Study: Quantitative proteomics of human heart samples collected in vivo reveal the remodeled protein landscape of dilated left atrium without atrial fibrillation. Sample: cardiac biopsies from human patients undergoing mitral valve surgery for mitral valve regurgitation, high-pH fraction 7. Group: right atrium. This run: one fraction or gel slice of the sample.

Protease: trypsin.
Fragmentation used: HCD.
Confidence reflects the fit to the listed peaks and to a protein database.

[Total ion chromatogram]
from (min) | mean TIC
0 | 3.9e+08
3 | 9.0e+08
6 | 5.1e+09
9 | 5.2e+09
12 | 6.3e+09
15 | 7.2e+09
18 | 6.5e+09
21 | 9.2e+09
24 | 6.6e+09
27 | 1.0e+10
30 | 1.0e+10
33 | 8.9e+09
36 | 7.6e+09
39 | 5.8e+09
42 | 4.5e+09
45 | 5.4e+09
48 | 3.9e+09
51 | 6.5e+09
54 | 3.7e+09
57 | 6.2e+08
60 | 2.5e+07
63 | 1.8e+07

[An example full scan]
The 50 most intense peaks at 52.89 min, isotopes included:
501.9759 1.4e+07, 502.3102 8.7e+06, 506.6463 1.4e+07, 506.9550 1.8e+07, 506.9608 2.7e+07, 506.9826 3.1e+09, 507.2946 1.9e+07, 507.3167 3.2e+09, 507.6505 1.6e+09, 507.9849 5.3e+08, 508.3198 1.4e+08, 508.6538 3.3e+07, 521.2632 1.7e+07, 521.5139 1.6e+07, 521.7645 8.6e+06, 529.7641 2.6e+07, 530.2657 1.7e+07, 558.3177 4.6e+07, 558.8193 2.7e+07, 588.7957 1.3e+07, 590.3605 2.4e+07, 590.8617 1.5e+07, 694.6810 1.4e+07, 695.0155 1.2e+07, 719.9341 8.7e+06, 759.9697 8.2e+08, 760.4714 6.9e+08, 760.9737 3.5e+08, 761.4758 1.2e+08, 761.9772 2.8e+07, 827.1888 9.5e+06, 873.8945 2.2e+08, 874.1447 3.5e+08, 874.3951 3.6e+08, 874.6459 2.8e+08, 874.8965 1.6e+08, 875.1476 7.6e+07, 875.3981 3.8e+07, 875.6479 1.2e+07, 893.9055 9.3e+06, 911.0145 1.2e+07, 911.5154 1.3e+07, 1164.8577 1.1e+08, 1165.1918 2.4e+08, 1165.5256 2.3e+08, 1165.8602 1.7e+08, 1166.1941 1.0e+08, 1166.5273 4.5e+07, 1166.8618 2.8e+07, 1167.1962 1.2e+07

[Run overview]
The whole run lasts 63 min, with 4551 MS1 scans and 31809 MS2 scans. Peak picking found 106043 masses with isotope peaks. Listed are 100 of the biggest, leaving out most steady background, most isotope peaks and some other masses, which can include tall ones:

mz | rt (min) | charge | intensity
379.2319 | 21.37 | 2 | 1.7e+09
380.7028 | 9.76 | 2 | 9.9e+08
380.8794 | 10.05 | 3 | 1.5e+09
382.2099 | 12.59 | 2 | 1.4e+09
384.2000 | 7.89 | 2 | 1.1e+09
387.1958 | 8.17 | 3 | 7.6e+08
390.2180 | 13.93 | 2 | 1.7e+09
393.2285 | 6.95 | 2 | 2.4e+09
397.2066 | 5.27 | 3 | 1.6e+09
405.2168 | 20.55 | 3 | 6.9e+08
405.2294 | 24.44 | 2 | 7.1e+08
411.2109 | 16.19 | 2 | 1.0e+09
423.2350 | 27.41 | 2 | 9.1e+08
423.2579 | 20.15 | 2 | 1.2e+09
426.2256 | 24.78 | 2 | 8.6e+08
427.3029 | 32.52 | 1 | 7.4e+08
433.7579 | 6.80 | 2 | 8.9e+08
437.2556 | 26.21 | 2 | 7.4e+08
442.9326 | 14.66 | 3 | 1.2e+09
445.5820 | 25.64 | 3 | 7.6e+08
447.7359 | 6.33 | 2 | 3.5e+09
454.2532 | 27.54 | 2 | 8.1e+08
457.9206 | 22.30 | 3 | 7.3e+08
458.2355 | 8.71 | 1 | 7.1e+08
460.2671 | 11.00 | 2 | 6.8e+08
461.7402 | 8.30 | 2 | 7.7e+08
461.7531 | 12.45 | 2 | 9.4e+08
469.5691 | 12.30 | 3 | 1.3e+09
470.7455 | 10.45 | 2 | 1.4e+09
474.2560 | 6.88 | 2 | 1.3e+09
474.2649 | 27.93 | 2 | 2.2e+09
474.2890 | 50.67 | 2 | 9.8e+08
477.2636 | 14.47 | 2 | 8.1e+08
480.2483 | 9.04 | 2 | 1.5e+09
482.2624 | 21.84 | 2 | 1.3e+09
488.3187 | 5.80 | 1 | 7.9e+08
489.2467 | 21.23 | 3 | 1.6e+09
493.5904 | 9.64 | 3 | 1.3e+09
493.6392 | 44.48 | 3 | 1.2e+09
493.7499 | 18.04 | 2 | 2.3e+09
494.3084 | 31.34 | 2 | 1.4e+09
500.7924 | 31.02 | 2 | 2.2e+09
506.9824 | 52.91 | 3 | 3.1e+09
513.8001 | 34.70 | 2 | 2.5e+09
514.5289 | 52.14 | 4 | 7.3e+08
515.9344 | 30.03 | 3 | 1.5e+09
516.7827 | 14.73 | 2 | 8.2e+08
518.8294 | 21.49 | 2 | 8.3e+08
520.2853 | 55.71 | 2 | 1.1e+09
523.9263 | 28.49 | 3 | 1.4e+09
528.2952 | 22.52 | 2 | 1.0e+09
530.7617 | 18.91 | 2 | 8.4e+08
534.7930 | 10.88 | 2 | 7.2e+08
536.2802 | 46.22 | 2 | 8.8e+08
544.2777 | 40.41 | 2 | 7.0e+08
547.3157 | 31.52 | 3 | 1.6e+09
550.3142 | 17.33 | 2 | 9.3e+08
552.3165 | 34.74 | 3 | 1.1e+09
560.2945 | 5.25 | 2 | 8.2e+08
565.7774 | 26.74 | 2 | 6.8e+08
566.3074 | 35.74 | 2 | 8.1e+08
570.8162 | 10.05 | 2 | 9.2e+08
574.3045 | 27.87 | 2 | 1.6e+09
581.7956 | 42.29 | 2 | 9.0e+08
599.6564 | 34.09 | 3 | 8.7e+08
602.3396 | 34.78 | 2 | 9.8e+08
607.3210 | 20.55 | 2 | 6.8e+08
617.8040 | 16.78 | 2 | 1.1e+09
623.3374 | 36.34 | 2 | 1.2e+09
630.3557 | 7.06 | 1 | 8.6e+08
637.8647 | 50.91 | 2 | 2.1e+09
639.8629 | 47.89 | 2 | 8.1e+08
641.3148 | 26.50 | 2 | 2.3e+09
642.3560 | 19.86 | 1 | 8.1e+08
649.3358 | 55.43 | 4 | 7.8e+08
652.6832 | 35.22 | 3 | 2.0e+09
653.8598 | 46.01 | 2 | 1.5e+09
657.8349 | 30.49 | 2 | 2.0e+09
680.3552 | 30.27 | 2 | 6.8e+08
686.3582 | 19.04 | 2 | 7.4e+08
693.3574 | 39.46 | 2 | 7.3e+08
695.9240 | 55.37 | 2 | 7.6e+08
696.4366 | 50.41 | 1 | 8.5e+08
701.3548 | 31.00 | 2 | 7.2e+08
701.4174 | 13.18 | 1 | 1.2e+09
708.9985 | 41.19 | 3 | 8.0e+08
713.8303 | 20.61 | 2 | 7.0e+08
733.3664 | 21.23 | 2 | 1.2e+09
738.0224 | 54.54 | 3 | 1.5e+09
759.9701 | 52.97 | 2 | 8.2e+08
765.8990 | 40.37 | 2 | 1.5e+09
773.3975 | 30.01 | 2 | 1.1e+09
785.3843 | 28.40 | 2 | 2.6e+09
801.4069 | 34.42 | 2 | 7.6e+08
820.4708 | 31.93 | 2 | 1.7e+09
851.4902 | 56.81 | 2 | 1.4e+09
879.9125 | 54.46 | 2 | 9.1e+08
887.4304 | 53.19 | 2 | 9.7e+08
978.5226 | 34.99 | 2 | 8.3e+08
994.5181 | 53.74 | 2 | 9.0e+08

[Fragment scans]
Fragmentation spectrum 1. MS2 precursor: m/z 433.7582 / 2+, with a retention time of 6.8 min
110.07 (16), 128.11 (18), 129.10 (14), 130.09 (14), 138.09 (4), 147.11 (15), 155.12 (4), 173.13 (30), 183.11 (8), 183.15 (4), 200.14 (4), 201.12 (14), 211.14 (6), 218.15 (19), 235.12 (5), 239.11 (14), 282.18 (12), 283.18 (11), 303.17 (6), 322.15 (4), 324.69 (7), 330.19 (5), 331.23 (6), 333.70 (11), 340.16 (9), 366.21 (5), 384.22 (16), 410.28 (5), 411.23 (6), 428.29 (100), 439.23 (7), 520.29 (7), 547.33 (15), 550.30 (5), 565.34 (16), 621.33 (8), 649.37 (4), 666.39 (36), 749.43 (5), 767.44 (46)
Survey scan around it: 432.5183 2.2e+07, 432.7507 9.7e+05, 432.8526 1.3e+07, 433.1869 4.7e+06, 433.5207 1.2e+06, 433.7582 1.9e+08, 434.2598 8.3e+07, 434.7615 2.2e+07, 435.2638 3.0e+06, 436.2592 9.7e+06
Labelled peaks:
  147.11 y1 +K
  218.15 y2 +A
  331.23 y3 +L
  428.29 y4 +P
  565.34 y5 +H
  283.18 y5^2+
  666.39 y6 +T
  333.70 y6^2+
  767.44 y7 +T
  384.22 y7^2+
  201.12 b2 +VT
  439.23 b4 +TH
  649.37 b6 +PL
  129.10 y1-H2O
  130.09 y1-NH3
  200.14 y2-H2O
  410.28 y4-H2O
  324.69 y6-H2O^2+
  749.43 y7-H2O
  183.11 b2-H2O
  173.13 a2
  411.23 a4
  183.15 int. PL-CO
  211.14 int. PL
  235.12 int. HP
  239.11 int. TH
  282.18 int. PLA
  322.15 int. TTH-H2O
  340.16 int. TTH
  110.07 Imm-H
Peptide call: VTTHPLAK - confident

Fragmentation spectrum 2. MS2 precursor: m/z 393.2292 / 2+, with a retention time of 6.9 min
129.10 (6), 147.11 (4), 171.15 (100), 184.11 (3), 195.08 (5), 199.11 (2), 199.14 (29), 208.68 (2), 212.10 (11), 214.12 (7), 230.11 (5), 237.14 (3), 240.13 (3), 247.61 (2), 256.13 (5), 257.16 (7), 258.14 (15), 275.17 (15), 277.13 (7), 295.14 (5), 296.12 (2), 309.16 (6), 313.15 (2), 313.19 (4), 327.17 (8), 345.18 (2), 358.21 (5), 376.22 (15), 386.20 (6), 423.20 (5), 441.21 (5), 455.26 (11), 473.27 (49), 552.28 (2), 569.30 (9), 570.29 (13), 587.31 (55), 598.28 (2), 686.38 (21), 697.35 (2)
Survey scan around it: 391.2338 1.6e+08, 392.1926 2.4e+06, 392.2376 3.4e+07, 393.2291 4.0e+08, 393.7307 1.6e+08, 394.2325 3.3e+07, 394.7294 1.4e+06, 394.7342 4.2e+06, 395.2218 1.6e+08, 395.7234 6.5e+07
Labelled peaks:
  147.11 y1 +K
  275.17 y2 +Q
  376.22 y3 +T
  473.27 y4 +P
  237.14 y4^2+
  587.31 y5 +N
  686.38 y6 +V
  199.14 b2 +VV
  313.19 b3 +N
  129.10 y1-H2O
  257.16 y2-H2O
  258.14 y2-NH3
  358.21 y3-H2O
  455.26 y4-H2O
  569.30 y5-H2O
  570.29 y5-NH3
  171.15 a2
  184.11 int. NP-CO
  199.11 int. PT
  212.10 int. NP
  214.12 int. VN
  230.11 int. TQ
  295.14 int. NPT-H2O
  309.16 int. PTQ-H2O
  313.15 int. NPT
  327.17 int. PTQ
  441.21 int. NPTQ
Peptide call: VVNPTQK - confident

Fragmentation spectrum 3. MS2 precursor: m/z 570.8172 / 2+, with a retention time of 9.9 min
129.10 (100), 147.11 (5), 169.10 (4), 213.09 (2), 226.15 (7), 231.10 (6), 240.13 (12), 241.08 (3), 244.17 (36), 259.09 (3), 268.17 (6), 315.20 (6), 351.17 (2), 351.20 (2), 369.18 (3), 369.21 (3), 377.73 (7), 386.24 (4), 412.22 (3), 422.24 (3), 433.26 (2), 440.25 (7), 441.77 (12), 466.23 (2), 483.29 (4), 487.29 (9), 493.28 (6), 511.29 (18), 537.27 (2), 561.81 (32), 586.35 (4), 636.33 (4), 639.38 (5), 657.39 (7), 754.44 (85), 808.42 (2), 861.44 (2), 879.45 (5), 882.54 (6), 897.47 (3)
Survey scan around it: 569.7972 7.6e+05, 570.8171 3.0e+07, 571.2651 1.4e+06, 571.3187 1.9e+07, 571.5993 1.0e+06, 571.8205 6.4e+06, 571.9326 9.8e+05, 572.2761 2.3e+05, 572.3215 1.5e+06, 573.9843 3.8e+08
Labelled peaks:
  147.11 y1 +K
  244.17 y2 +P
  315.20 y3 +A
  386.24 y4 +A
  487.29 y5 +T
  586.35 y6 +V
  657.39 y7 +A
  754.44 y8 +P
  377.73 y8^2+
  882.54 y9 +K
  441.77 y9^2+
  259.09 b2 +EE
  897.47 b9
  129.10 y1-H2O
  226.15 y2-H2O
  369.21 y4-NH3
  639.38 y7-H2O
  433.26 y9-NH3^2+
  241.08 b2-H2O
  369.18 b3-H2O
  466.23 b4-H2O
  537.27 b5-H2O
  636.33 b6-H2O
  808.42 b8-H2O
  879.45 b9-H2O
  231.10 a2
  561.81 parent-H2O^2+
  169.10 int. PA
  240.13 int. AAP
  268.17 int. PAV
  440.25 int. PAVTA
  511.29 int. PAVTAA
Peptide call: EEKPAVTAAPK - confident

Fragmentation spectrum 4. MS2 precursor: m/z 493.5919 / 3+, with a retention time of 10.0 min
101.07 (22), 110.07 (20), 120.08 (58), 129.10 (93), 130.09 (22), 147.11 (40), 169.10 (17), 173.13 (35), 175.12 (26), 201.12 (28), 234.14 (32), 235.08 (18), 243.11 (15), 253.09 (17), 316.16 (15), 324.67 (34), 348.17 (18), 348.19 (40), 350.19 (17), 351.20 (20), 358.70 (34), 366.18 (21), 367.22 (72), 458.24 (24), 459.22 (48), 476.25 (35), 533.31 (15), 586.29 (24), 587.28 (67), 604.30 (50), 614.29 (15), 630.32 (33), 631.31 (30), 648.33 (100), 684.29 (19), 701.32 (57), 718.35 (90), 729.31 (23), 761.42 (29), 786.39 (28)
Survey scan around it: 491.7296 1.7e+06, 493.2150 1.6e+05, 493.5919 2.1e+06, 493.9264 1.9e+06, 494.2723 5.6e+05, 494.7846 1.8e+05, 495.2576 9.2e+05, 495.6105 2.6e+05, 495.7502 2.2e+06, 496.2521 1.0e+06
Labelled peaks:
  147.11 y1 +K
  234.14 y2 +S
  348.19 y3 +N
  476.25 y4 +Q
  604.30 y5 +Q
  718.35 y6 +N
  129.10 b2^2+ +KK
  533.31 b4 +EF
  648.33 b5 +D
  324.67 b5^2+
  761.42 b6 +I
  130.09 y1-NH3
  458.24 y4-H2O
  459.22 y4-NH3
  586.29 y5-H2O
  587.28 y5-NH3
  701.32 y6-NH3
  630.32 b5-H2O
  631.31 b5-NH3
  316.16 b5-NH3^2+
  243.11 int. NQ
  101.07 Imm-Q
  120.08 Imm-F
Peptide call: KKEFDINQQNSK - confident

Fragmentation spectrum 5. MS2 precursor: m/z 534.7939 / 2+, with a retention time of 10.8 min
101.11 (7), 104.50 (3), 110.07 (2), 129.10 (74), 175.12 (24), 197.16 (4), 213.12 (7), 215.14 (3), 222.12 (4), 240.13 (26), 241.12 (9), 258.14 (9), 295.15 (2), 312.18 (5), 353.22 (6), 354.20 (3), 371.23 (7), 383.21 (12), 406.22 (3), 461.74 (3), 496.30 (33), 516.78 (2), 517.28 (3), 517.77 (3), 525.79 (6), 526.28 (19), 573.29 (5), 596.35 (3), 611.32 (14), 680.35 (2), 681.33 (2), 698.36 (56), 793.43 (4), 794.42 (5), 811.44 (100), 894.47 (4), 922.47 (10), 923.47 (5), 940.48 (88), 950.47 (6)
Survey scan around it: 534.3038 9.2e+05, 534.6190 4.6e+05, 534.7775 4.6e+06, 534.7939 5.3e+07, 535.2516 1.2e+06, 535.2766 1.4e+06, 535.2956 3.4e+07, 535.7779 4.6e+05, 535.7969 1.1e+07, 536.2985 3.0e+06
Labelled peaks:
  175.12 y1 +R
  312.18 y2 +H
  383.21 y3 +A
  496.30 y4 +I
  611.32 y5 +D
  698.36 y6 +S
  811.44 y7 +L
  406.22 y7^2+
  940.48 y8 +E
  258.14 b2 +KE
  371.23 b3 +L
  573.29 b5 +SD
  894.47 b8 +IAH
  295.15 y2-NH3
  680.35 y6-H2O
  681.33 y6-NH3
  793.43 y7-H2O
  794.42 y7-NH3
  922.47 y8-H2O
  923.47 y8-NH3
  461.74 y8-H2O^2+
  240.13 b2-H2O
  241.12 b2-NH3
  353.22 b3-H2O
  354.20 b3-NH3
  101.11 a1
  525.79 parent-H2O^2+
  526.28 parent-NH3^2+
  110.07 Imm-H
Peptide call: KELSDIAHR - confident

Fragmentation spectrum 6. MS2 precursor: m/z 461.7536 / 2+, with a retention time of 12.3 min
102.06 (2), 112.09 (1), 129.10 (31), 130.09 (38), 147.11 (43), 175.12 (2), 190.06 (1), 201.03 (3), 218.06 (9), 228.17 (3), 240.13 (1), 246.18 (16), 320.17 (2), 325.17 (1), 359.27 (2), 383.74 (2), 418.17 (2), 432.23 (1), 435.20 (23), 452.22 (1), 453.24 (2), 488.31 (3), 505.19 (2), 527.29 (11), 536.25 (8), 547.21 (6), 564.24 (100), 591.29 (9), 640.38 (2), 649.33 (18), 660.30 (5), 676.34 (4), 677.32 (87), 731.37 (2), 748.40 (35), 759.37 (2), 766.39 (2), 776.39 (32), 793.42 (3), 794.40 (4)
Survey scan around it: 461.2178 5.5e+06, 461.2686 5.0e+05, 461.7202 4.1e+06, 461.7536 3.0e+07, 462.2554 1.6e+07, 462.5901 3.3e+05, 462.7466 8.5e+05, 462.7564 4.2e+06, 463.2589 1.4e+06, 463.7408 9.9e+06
Labelled peaks:
  147.11 y1 +K
  246.18 y2 +V
  359.27 y3 +I
  488.31 y4 +E
  766.39 y6 +YD
  320.17 b2 +RY
  435.20 b3 +D
  564.24 b4 +E
  677.32 b5 +I
  776.39 b6 +V
  129.10 y1-H2O
  130.09 y1-NH3
  228.17 y2-H2O
  418.17 b3-NH3
  547.21 b4-NH3
  660.30 b5-NH3
  759.37 b6-NH3
  536.25 a4
  649.33 a5
  748.40 a6
  453.24 parent-NH3^2+
  102.06 Imm-E
  112.09 Imm-R-NH3
Peptide call: RYDEIVK - confident

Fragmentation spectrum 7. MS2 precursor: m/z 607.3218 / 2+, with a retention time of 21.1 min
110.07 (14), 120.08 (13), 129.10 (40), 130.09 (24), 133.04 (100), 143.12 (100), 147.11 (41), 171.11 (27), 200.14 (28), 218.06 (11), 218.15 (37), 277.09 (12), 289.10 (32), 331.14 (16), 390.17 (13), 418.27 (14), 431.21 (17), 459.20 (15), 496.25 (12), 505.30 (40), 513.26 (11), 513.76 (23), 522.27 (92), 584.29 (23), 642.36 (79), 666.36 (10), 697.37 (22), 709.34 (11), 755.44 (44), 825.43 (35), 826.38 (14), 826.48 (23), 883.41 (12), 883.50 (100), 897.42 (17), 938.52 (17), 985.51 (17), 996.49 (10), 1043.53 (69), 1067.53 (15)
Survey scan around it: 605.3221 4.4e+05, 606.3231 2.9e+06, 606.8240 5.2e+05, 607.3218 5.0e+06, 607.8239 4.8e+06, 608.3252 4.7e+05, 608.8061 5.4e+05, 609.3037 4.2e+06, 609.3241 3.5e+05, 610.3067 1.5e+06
Labelled peaks:
  147.11 y1 +K
  218.15 y2 +A
  418.27 y4 +SI
  505.30 y5 +S
  642.36 y6 +H
  755.44 y7 +I
  826.48 y8 +A
  883.50 y9 +G
  1043.53 y10 +C(cam)
  522.27 y10^2+
  171.11 b2 +GL
  331.14 b3 +C(cam)
  459.20 b5 +GA
  709.34 b7 +IH
  883.41 b9 +SS
  996.49 b10 +I
  1067.53 b11 +A
  129.10 y1-H2O
  130.09 y1-NH3
  200.14 y2-H2O
  513.26 y10-H2O^2+
  513.76 y10-NH3^2+
  143.12 a2
  431.21 a5
  218.06 int. C(cam)G
  289.10 int. C(cam)GA
  110.07 Imm-H
  133.04 Imm-C(cam)
Peptide call: GLC(cam)GAIHSSIAK - confident

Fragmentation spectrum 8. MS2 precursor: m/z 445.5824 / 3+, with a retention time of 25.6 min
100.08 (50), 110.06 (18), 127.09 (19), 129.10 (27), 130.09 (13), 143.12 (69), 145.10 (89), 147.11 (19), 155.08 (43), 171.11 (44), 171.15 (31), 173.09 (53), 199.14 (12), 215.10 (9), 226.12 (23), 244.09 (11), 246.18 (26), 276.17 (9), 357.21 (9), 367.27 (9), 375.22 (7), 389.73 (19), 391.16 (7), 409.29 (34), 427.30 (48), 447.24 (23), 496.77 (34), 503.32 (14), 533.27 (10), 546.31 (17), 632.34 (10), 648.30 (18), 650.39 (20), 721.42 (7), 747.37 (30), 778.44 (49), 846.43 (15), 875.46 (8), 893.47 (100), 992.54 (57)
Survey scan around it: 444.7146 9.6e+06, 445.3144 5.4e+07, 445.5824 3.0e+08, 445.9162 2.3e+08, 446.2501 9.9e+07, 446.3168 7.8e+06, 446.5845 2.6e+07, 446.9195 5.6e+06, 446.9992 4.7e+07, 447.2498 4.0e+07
Labelled peaks:
  147.11 y1 +K
  246.18 y2 +V
  375.22 y3 +E
  503.32 y4 +K
  650.39 y5 +F
  721.42 y6 +A
  778.44 y7 +G
  389.73 y7^2+
  893.47 y8 +D
  447.24 y8^2+
  992.54 y9 +V
  496.77 y9^2+
  546.31 y10^2+ +V
  173.09 b2 +AT
  129.10 y1-H2O
  130.09 y1-NH3
  357.21 y3-H2O
  875.46 y8-H2O
  155.08 b2-H2O
  226.12 b3-H2O
  145.10 a2
  143.12 int. AV-CO
  171.11 int. AV
  171.15 int. VV-CO
  199.14 int. VV
  215.10 int. VD
  244.09 int. DGA
  276.17 int. FK
  391.16 int. DGAF
Peptide call: ATAVVDGAFKEVK - confident

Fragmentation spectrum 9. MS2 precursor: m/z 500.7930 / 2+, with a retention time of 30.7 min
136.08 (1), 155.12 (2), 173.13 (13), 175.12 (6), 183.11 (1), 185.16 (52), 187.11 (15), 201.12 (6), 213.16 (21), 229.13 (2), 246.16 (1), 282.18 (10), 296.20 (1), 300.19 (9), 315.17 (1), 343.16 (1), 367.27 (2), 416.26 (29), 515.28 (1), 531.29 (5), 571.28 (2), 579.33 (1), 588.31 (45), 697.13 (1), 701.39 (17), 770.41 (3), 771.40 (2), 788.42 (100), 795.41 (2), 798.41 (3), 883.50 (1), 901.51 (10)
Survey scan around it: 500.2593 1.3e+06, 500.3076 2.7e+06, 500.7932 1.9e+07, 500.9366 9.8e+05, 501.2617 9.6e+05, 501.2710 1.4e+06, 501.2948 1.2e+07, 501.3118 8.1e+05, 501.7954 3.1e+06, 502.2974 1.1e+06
Labelled peaks:
  175.12 y1 +R
  246.16 y2 +A
  416.26 y4 +GI
  531.29 y5 +D
  588.31 y6 +G
  701.39 y7 +I
  788.42 y8 +S
  901.51 y9 +L
  213.16 b2 +VL
  300.19 b3 +S
  229.13 y2-NH3
  571.28 y6-NH3
  770.41 y8-H2O
  771.40 y8-NH3
  883.50 y9-H2O
  282.18 b3-H2O
  185.16 a2
  173.13 int. LS-CO
  183.11 int. LS-H2O
  201.12 int. LS
  343.16 int. IGDG
Peptide call: VLSIGDGIAR - confident

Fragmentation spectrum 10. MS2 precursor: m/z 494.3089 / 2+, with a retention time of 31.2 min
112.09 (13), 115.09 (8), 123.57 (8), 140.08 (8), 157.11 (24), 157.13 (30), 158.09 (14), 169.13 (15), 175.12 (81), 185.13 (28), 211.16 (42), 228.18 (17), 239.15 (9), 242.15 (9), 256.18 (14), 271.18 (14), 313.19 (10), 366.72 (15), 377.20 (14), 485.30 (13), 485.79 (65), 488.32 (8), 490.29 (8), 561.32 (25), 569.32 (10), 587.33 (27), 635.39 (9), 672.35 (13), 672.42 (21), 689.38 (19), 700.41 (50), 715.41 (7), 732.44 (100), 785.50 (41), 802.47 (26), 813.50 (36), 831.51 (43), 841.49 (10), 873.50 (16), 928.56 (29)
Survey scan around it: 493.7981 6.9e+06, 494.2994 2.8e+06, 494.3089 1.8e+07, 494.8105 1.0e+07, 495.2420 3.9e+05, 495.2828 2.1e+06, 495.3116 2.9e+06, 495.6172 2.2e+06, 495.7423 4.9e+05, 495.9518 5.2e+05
Labelled peaks:
  175.12 y1 +R
  488.32 y4 +SLL
  635.39 y5 +F
  732.44 y6 +P
  366.72 y6^2+
  831.51 y7 +V
  256.18 b2 +RV
  587.33 b5 +PFS
  700.41 b6 +L
  813.50 b7 +L
  157.11 y1-H2O
  158.09 y1-NH3
  271.18 y2-NH3
  715.41 y6-NH3
  239.15 b2-NH3
  569.32 b5-H2O
  228.18 a2
  672.42 a6
  785.50 a7
  485.30 parent-H2O^2+
  485.79 parent-NH3^2+
  112.09 Imm-R-NH3
Peptide call: RVPFSLLR - confident

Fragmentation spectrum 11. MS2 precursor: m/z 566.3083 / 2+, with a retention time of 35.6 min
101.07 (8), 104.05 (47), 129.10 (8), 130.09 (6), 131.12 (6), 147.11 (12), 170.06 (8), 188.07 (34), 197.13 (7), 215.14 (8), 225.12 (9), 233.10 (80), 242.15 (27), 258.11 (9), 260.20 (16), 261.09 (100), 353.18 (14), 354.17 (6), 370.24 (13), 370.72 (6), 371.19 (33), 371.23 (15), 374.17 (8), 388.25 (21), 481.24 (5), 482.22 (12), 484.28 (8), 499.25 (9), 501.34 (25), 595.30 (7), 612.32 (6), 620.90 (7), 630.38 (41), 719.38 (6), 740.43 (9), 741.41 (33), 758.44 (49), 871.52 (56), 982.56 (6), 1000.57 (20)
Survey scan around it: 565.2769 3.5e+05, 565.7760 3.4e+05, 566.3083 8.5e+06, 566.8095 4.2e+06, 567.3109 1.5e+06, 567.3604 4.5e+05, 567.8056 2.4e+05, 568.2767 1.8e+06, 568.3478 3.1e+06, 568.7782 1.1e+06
Labelled peaks:
  147.11 y1 +K
  260.20 y2 +L
  388.25 y3 +Q
  501.34 y4 +I
  630.38 y5 +E
  758.44 y6 +Q
  871.52 y7 +L
  1000.57 y8 +E
  261.09 b2 +ME
  374.17 b3 +L
  129.10 y1-H2O
  130.09 y1-NH3
  370.24 y3-H2O
  371.23 y3-NH3
  740.43 y6-H2O
  741.41 y6-NH3
  370.72 y6-H2O^2+
  982.56 y8-H2O
  233.10 a2
  242.15 int. LQ
  258.11 int. QE
  353.18 int. ELQ-H2O
  371.19 int. ELQ
  484.28 int. LQEI
  499.25 int. QEIQ
  101.07 Imm-Q
  104.05 Imm-M
Peptide call: MELQEIQLK - tentative; else MEIQEIQLK - tentative
Mass alone cannot separate the I and L versions.

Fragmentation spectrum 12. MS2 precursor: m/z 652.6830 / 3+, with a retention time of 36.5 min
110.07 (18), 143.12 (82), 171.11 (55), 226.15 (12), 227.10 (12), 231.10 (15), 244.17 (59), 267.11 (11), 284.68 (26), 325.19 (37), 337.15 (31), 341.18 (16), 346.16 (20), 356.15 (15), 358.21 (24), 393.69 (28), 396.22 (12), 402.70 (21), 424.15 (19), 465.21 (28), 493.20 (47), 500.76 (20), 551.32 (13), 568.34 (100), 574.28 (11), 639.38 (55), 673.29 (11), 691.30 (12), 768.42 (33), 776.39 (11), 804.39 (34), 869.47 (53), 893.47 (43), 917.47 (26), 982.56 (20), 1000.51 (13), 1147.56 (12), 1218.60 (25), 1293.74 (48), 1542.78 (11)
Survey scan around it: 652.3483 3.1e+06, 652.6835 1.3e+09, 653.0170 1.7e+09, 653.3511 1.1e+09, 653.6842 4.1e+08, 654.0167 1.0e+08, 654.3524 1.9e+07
Labelled peaks:
  244.17 y2 +PK
  358.21 y3 +N
  568.34 y5 +PL
  284.68 y5^2+
  639.38 y6 +A
  768.42 y7 +E
  869.47 y8 +T
  982.56 y9 +L
  1293.74 y12 +PTL
  893.47 y16^2+
  171.11 b2 +VA
  226.15 y2-H2O
  341.18 y3-NH3
  551.32 y5-NH3
  143.12 a2
  227.10 int. PE
  231.10 int. TE
  267.11 int. EH
  325.19 int. PLN
  356.15 int. PEE
  396.22 int. APLN
  465.21 int. EHPT
  493.20 int. PEEH
  691.30 int. PEEHPT
  110.07 Imm-H
Peptide call: VAPEEHPTLLTEAPLNPK - fairly confident

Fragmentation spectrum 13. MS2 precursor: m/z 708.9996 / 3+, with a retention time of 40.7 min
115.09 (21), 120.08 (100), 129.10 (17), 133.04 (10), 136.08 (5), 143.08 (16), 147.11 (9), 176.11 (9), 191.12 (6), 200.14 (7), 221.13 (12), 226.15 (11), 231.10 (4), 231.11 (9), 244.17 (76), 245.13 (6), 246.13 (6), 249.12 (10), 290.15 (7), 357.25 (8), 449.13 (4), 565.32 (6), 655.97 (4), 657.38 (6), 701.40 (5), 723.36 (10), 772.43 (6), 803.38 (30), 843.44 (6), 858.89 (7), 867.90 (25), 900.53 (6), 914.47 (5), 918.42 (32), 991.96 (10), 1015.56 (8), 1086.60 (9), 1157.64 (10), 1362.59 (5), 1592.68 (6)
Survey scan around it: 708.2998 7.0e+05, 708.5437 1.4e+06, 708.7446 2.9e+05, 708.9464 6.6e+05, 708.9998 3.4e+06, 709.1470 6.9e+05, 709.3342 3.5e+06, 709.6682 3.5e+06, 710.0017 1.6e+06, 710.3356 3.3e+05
Labelled peaks:
  147.11 y1 +K
  244.17 y2 +P
  357.25 y3 +L
  701.40 y6 +AC(cam)L
  772.43 y7 +A
  900.53 y8 +K
  1015.56 y9 +D
  1086.60 y10 +A
  1157.64 y11 +A
  723.36 y13^2+ +C(cam)Q
  803.38 y14^2+ +C(cam)
  867.90 y15^2+ +E
  918.42 y16^2+ +T
  991.96 y17^2+ +F
  143.08 b2 +AA
  290.15 b3 +F
  129.10 y1-H2O
  226.15 y2-H2O
  858.89 y15-H2O^2+
  115.09 a2
  200.14 int. KA
  221.13 int. FT-CO
  231.10 int. TE
  231.11 int. FT-H2O
  249.12 int. FT
  449.13 int. C(cam)C(cam)Q
  120.08 Imm-F
  133.04 Imm-C(cam)
Peptide call: AAFTEC(cam)C(cam)QAADKAAC(cam)LLPK - confident

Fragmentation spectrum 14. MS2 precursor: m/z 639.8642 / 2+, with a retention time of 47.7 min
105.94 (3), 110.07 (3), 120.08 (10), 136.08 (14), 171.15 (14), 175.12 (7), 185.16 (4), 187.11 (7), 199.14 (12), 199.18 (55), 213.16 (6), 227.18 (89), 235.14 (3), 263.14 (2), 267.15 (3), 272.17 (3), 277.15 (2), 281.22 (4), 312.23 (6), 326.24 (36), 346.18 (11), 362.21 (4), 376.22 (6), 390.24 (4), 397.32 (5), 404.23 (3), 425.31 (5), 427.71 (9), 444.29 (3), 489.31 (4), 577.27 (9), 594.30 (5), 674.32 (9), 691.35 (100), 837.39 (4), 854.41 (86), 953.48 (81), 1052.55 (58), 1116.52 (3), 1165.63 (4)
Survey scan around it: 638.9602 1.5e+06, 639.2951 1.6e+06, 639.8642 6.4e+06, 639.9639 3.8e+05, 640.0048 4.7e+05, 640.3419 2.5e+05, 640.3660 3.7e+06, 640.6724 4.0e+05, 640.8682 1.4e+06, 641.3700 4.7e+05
Labelled peaks:
  175.12 y1 +R
  404.23 y3 +TQ
  594.30 y4 +W(kyn)
  691.35 y5 +P
  346.18 y5^2+
  854.41 y6 +Y
  427.71 y6^2+
  953.48 y7 +V
  1052.55 y8 +V
  1165.63 y9 +L
  227.18 b2 +LL
  326.24 b3 +V
  425.31 b4 +V
  577.27 y4-NH3
  674.32 y5-NH3
  837.39 y6-NH3
  199.18 a2
  397.32 a4
  171.15 int. VV-CO
  185.16 int. LV-CO
  199.14 int. VV
  213.16 int. LV
  235.14 int. VY-CO
  263.14 int. VY
  312.23 int. LVV
  362.21 int. VVY
  136.08 Imm-Y
Peptide call: LLVVYPW(kyn)TQR - fairly confident

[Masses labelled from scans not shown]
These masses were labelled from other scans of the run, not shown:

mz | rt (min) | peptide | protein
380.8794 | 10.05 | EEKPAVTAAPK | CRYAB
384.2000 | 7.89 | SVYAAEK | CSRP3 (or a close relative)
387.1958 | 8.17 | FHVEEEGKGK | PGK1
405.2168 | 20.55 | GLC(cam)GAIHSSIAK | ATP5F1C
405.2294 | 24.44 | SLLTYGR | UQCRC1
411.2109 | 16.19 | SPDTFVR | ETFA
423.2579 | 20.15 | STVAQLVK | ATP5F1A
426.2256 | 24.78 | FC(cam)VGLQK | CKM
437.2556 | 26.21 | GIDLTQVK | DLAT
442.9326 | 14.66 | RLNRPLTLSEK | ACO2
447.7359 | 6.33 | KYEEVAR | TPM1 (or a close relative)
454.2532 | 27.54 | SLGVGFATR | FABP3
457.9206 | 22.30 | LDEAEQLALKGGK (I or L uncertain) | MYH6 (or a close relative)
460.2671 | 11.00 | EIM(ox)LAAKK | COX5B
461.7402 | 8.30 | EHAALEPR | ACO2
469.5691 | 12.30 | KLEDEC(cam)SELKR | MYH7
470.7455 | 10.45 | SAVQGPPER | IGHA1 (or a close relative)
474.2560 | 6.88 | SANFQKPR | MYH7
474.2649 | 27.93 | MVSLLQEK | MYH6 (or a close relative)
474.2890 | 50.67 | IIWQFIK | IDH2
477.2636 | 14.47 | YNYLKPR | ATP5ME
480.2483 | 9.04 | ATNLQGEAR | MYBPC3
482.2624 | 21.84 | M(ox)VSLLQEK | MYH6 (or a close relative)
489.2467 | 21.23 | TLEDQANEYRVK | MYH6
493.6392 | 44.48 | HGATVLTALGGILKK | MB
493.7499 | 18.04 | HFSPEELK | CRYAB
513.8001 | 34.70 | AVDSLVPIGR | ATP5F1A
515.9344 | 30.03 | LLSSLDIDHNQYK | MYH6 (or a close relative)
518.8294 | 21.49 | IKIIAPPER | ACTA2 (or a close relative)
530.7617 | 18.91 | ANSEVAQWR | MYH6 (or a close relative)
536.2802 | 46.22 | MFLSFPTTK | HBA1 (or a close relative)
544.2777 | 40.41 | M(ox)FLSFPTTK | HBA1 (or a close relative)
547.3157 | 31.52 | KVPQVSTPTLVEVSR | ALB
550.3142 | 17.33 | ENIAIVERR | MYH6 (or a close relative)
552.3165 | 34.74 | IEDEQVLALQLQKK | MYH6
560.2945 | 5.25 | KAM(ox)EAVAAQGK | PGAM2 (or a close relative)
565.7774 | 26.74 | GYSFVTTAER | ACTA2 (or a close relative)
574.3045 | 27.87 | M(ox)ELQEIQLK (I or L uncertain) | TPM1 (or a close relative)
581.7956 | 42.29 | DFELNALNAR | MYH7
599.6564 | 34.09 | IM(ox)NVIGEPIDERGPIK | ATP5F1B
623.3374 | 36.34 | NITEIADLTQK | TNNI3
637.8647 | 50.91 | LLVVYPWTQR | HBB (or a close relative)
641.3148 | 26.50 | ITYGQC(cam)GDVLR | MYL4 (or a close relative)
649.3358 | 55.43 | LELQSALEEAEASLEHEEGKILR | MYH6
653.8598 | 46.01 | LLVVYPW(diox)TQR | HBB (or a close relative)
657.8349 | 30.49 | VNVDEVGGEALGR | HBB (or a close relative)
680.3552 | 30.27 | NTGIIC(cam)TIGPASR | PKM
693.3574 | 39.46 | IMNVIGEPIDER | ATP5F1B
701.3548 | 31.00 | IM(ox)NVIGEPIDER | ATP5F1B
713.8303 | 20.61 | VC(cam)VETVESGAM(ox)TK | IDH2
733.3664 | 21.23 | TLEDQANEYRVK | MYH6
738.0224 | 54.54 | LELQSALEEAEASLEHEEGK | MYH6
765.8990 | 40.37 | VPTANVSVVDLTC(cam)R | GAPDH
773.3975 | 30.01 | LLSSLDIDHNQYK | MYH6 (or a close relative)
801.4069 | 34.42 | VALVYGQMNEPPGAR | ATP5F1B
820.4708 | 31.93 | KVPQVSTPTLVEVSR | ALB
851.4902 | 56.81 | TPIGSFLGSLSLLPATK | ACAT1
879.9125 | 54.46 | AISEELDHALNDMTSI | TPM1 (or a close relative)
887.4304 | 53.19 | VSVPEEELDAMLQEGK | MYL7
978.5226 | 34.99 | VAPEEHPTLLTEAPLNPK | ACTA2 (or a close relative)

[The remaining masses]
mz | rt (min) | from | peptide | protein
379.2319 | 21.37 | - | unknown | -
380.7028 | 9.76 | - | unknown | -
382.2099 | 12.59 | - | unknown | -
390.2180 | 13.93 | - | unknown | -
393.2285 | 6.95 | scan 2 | VVNPTQK | SERPINA1 (or a close relative)
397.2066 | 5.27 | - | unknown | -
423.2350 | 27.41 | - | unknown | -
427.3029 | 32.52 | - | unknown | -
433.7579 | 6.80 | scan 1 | VTTHPLAK | PARK7
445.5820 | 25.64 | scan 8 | ATAVVDGAFKEVK | PRDX2
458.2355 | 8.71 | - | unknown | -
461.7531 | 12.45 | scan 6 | RYDEIVK | EEF1A2
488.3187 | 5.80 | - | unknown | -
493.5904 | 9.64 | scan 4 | KKEFDINQQNSK | MYH6
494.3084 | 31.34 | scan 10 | RVPFSLLR | HSPB1
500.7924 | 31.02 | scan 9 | VLSIGDGIAR | ATP5F1A
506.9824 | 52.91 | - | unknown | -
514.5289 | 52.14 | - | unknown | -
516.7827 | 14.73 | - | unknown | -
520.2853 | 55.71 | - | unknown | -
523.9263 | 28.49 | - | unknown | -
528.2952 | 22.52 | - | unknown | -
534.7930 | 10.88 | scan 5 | KELSDIAHR | ALDOA
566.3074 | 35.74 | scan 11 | MELQEIQLK (I or L uncertain) | TPM1 (or a close relative)
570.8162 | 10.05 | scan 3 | EEKPAVTAAPK | CRYAB
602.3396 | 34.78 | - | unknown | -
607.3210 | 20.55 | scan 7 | GLC(cam)GAIHSSIAK | ATP5F1C
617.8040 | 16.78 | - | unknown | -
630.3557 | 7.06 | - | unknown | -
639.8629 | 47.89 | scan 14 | LLVVYPW(kyn)TQR | HBB (or a close relative)
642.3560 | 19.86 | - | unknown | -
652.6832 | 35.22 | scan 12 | VAPEEHPTLLTEAPLNPK | ACTA2 (or a close relative)
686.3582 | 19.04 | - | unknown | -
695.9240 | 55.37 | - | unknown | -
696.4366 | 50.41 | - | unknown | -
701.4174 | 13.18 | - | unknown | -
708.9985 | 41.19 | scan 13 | AAFTEC(cam)C(cam)QAADKAAC(cam)LLPK | ALB
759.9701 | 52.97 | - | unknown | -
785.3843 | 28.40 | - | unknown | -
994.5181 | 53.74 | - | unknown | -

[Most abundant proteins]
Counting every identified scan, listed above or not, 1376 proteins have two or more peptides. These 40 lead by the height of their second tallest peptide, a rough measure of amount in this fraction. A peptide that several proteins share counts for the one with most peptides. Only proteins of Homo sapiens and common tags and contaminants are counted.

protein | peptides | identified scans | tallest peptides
Actin, aortic smooth muscle (ACTA2, P62736) | 34 | 139 | 3.7e+09 2.3e+09 2.0e+09
Tropomyosin alpha-1 chain (TPM1, P09493) | 34 | 98 | 3.5e+09 2.2e+09 1.6e+09
ATP synthase F(1) complex subunit alpha, mitochondrial (ATP5F1A, P25705) | 26 | 45 | 2.5e+09 2.2e+09 1.2e+09
Hemoglobin subunit beta (HBB, P68871) | 17 | 70 | 2.1e+09 2.0e+09 1.0e+08
Myosin-6 (MYH6, P13533) | 196 | 646 | 2.2e+09 1.6e+09 1.5e+09
Glyceraldehyde-3-phosphate dehydrogenase (GAPDH, P04406) | 18 | 43 | 1.7e+09 1.5e+09 3.4e+08
Alpha-crystallin B chain (CRYAB, P02511) | 12 | 26 | 2.3e+09 1.5e+09 4.9e+08
Albumin (ALB, P02768) | 92 | 276 | 1.7e+09 1.3e+09 9.3e+08
Myosin-7 (MYH7, P12883) | 49 | 134 | 1.3e+09 1.3e+09 1.3e+09
Aspartate aminotransferase, mitochondrial (GOT2, P00505) | 9 | 23 | 1.1e+09 8.2e+08 2.8e+08
Aconitate hydratase, mitochondrial (ACO2, Q99798) | 23 | 51 | 1.2e+09 7.7e+08 4.0e+08
ATP synthase F(1) complex subunit beta, mitochondrial (ATP5F1B, P06576) | 14 | 73 | 8.7e+08 7.6e+08 7.3e+08
Hemoglobin subunit alpha (HBA1, P69905) | 17 | 60 | 8.8e+08 7.4e+08 4.6e+08
Isocitrate dehydrogenase [NADP], mitochondrial (IDH2, P48735) | 14 | 65 | 9.8e+08 7.0e+08 2.5e+08
Cytochrome c oxidase subunit 5B, mitochondrial (COX5B, P10606) | 5 | 8 | 7.6e+08 6.8e+08 2.1e+07
Myosin regulatory light chain 2, atrial isoform (MYL7, Q01449) | 14 | 39 | 9.7e+08 6.3e+08 2.8e+08
Serotransferrin (TF, P02787) | 26 | 58 | 1.0e+09 6.2e+08 1.5e+08
Malate dehydrogenase, cytoplasmic (MDH1, P40925) | 12 | 26 | 9.2e+08 6.2e+08 1.2e+08
Myosin light chain 4 (MYL4, P12829) | 17 | 44 | 2.3e+09 5.8e+08 4.7e+08
Myosin-binding protein C, cardiac-type (MYBPC3, Q14896) | 40 | 88 | 1.5e+09 5.7e+08 5.2e+08
Myoglobin (MB, P02144) | 27 | 92 | 1.2e+09 5.4e+08 3.5e+08
ATP synthase F(1) complex subunit gamma, mitochondrial (ATP5F1C, P36542) | 7 | 22 | 6.9e+08 5.3e+08 2.3e+08
ATP synthase peripheral stalk subunit OSCP, mitochondrial (ATP5PO, P48047) | 9 | 21 | 9.6e+08 5.2e+08 1.2e+08
Alpha-1-antitrypsin (SERPINA1, P01009) | 14 | 59 | 2.4e+09 5.1e+08 3.3e+08
Troponin I, cardiac muscle (TNNI3, P19429) | 11 | 35 | 1.2e+09 4.6e+08 1.7e+08
Apolipoprotein A-I (APOA1, P02647) | 15 | 28 | 6.2e+08 4.6e+08 3.4e+08
Cysteine and glycine-rich protein 3 (CSRP3, P50461) | 10 | 15 | 1.1e+09 4.3e+08 5.1e+07
Fatty acid-binding protein, heart (FABP3, P05413) | 7 | 54 | 8.1e+08 4.2e+08 8.5e+07
Elongation factor Tu, mitochondrial (TUFM, P49411) | 12 | 29 | 8.0e+08 4.2e+08 9.5e+07
Heat shock protein beta-1 (HSPB1, P04792) | 11 | 25 | 1.4e+09 4.1e+08 9.1e+07
Glycogen phosphorylase, brain form (PYGB, P11216) | 13 | 20 | 5.4e+08 4.1e+08 2.0e+08
Peroxiredoxin-2 (PRDX2, P32119) | 4 | 7 | 7.6e+08 4.0e+08 2.1e+06
Heat shock 70 kDa protein 1A (HSPA1A, P0DMV8) | 11 | 21 | 5.3e+08 3.8e+08 3.7e+08
NADH dehydrogenase [ubiquinone] flavoprotein 1, mitochondrial (NDUFV1, P49821) | 8 | 14 | 4.1e+08 3.7e+08 1.4e+08
Pyruvate dehydrogenase E1 component subunit beta, mitochondrial (PDHB, P11177) | 4 | 13 | 5.1e+08 3.7e+08 8.8e+06
Cytochrome b-c1 complex subunit 8 (UQCRQ, O14949) | 2 | 3 | 5.8e+08 3.7e+08
Creatine kinase M-type (CKM, P06732) | 30 | 80 | 8.6e+08 3.6e+08 2.4e+08
Hexokinase-1 (HK1, P19367) | 17 | 28 | 4.7e+08 3.6e+08 1.8e+08
Triosephosphate isomerase (TPI1, P60174) | 8 | 18 | 3.7e+08 3.6e+08 9.3e+07
ATP synthase peripheral stalk subunit b, mitochondrial (ATP5PB, P24539) | 7 | 29 | 4.0e+08 3.5e+08 3.4e+08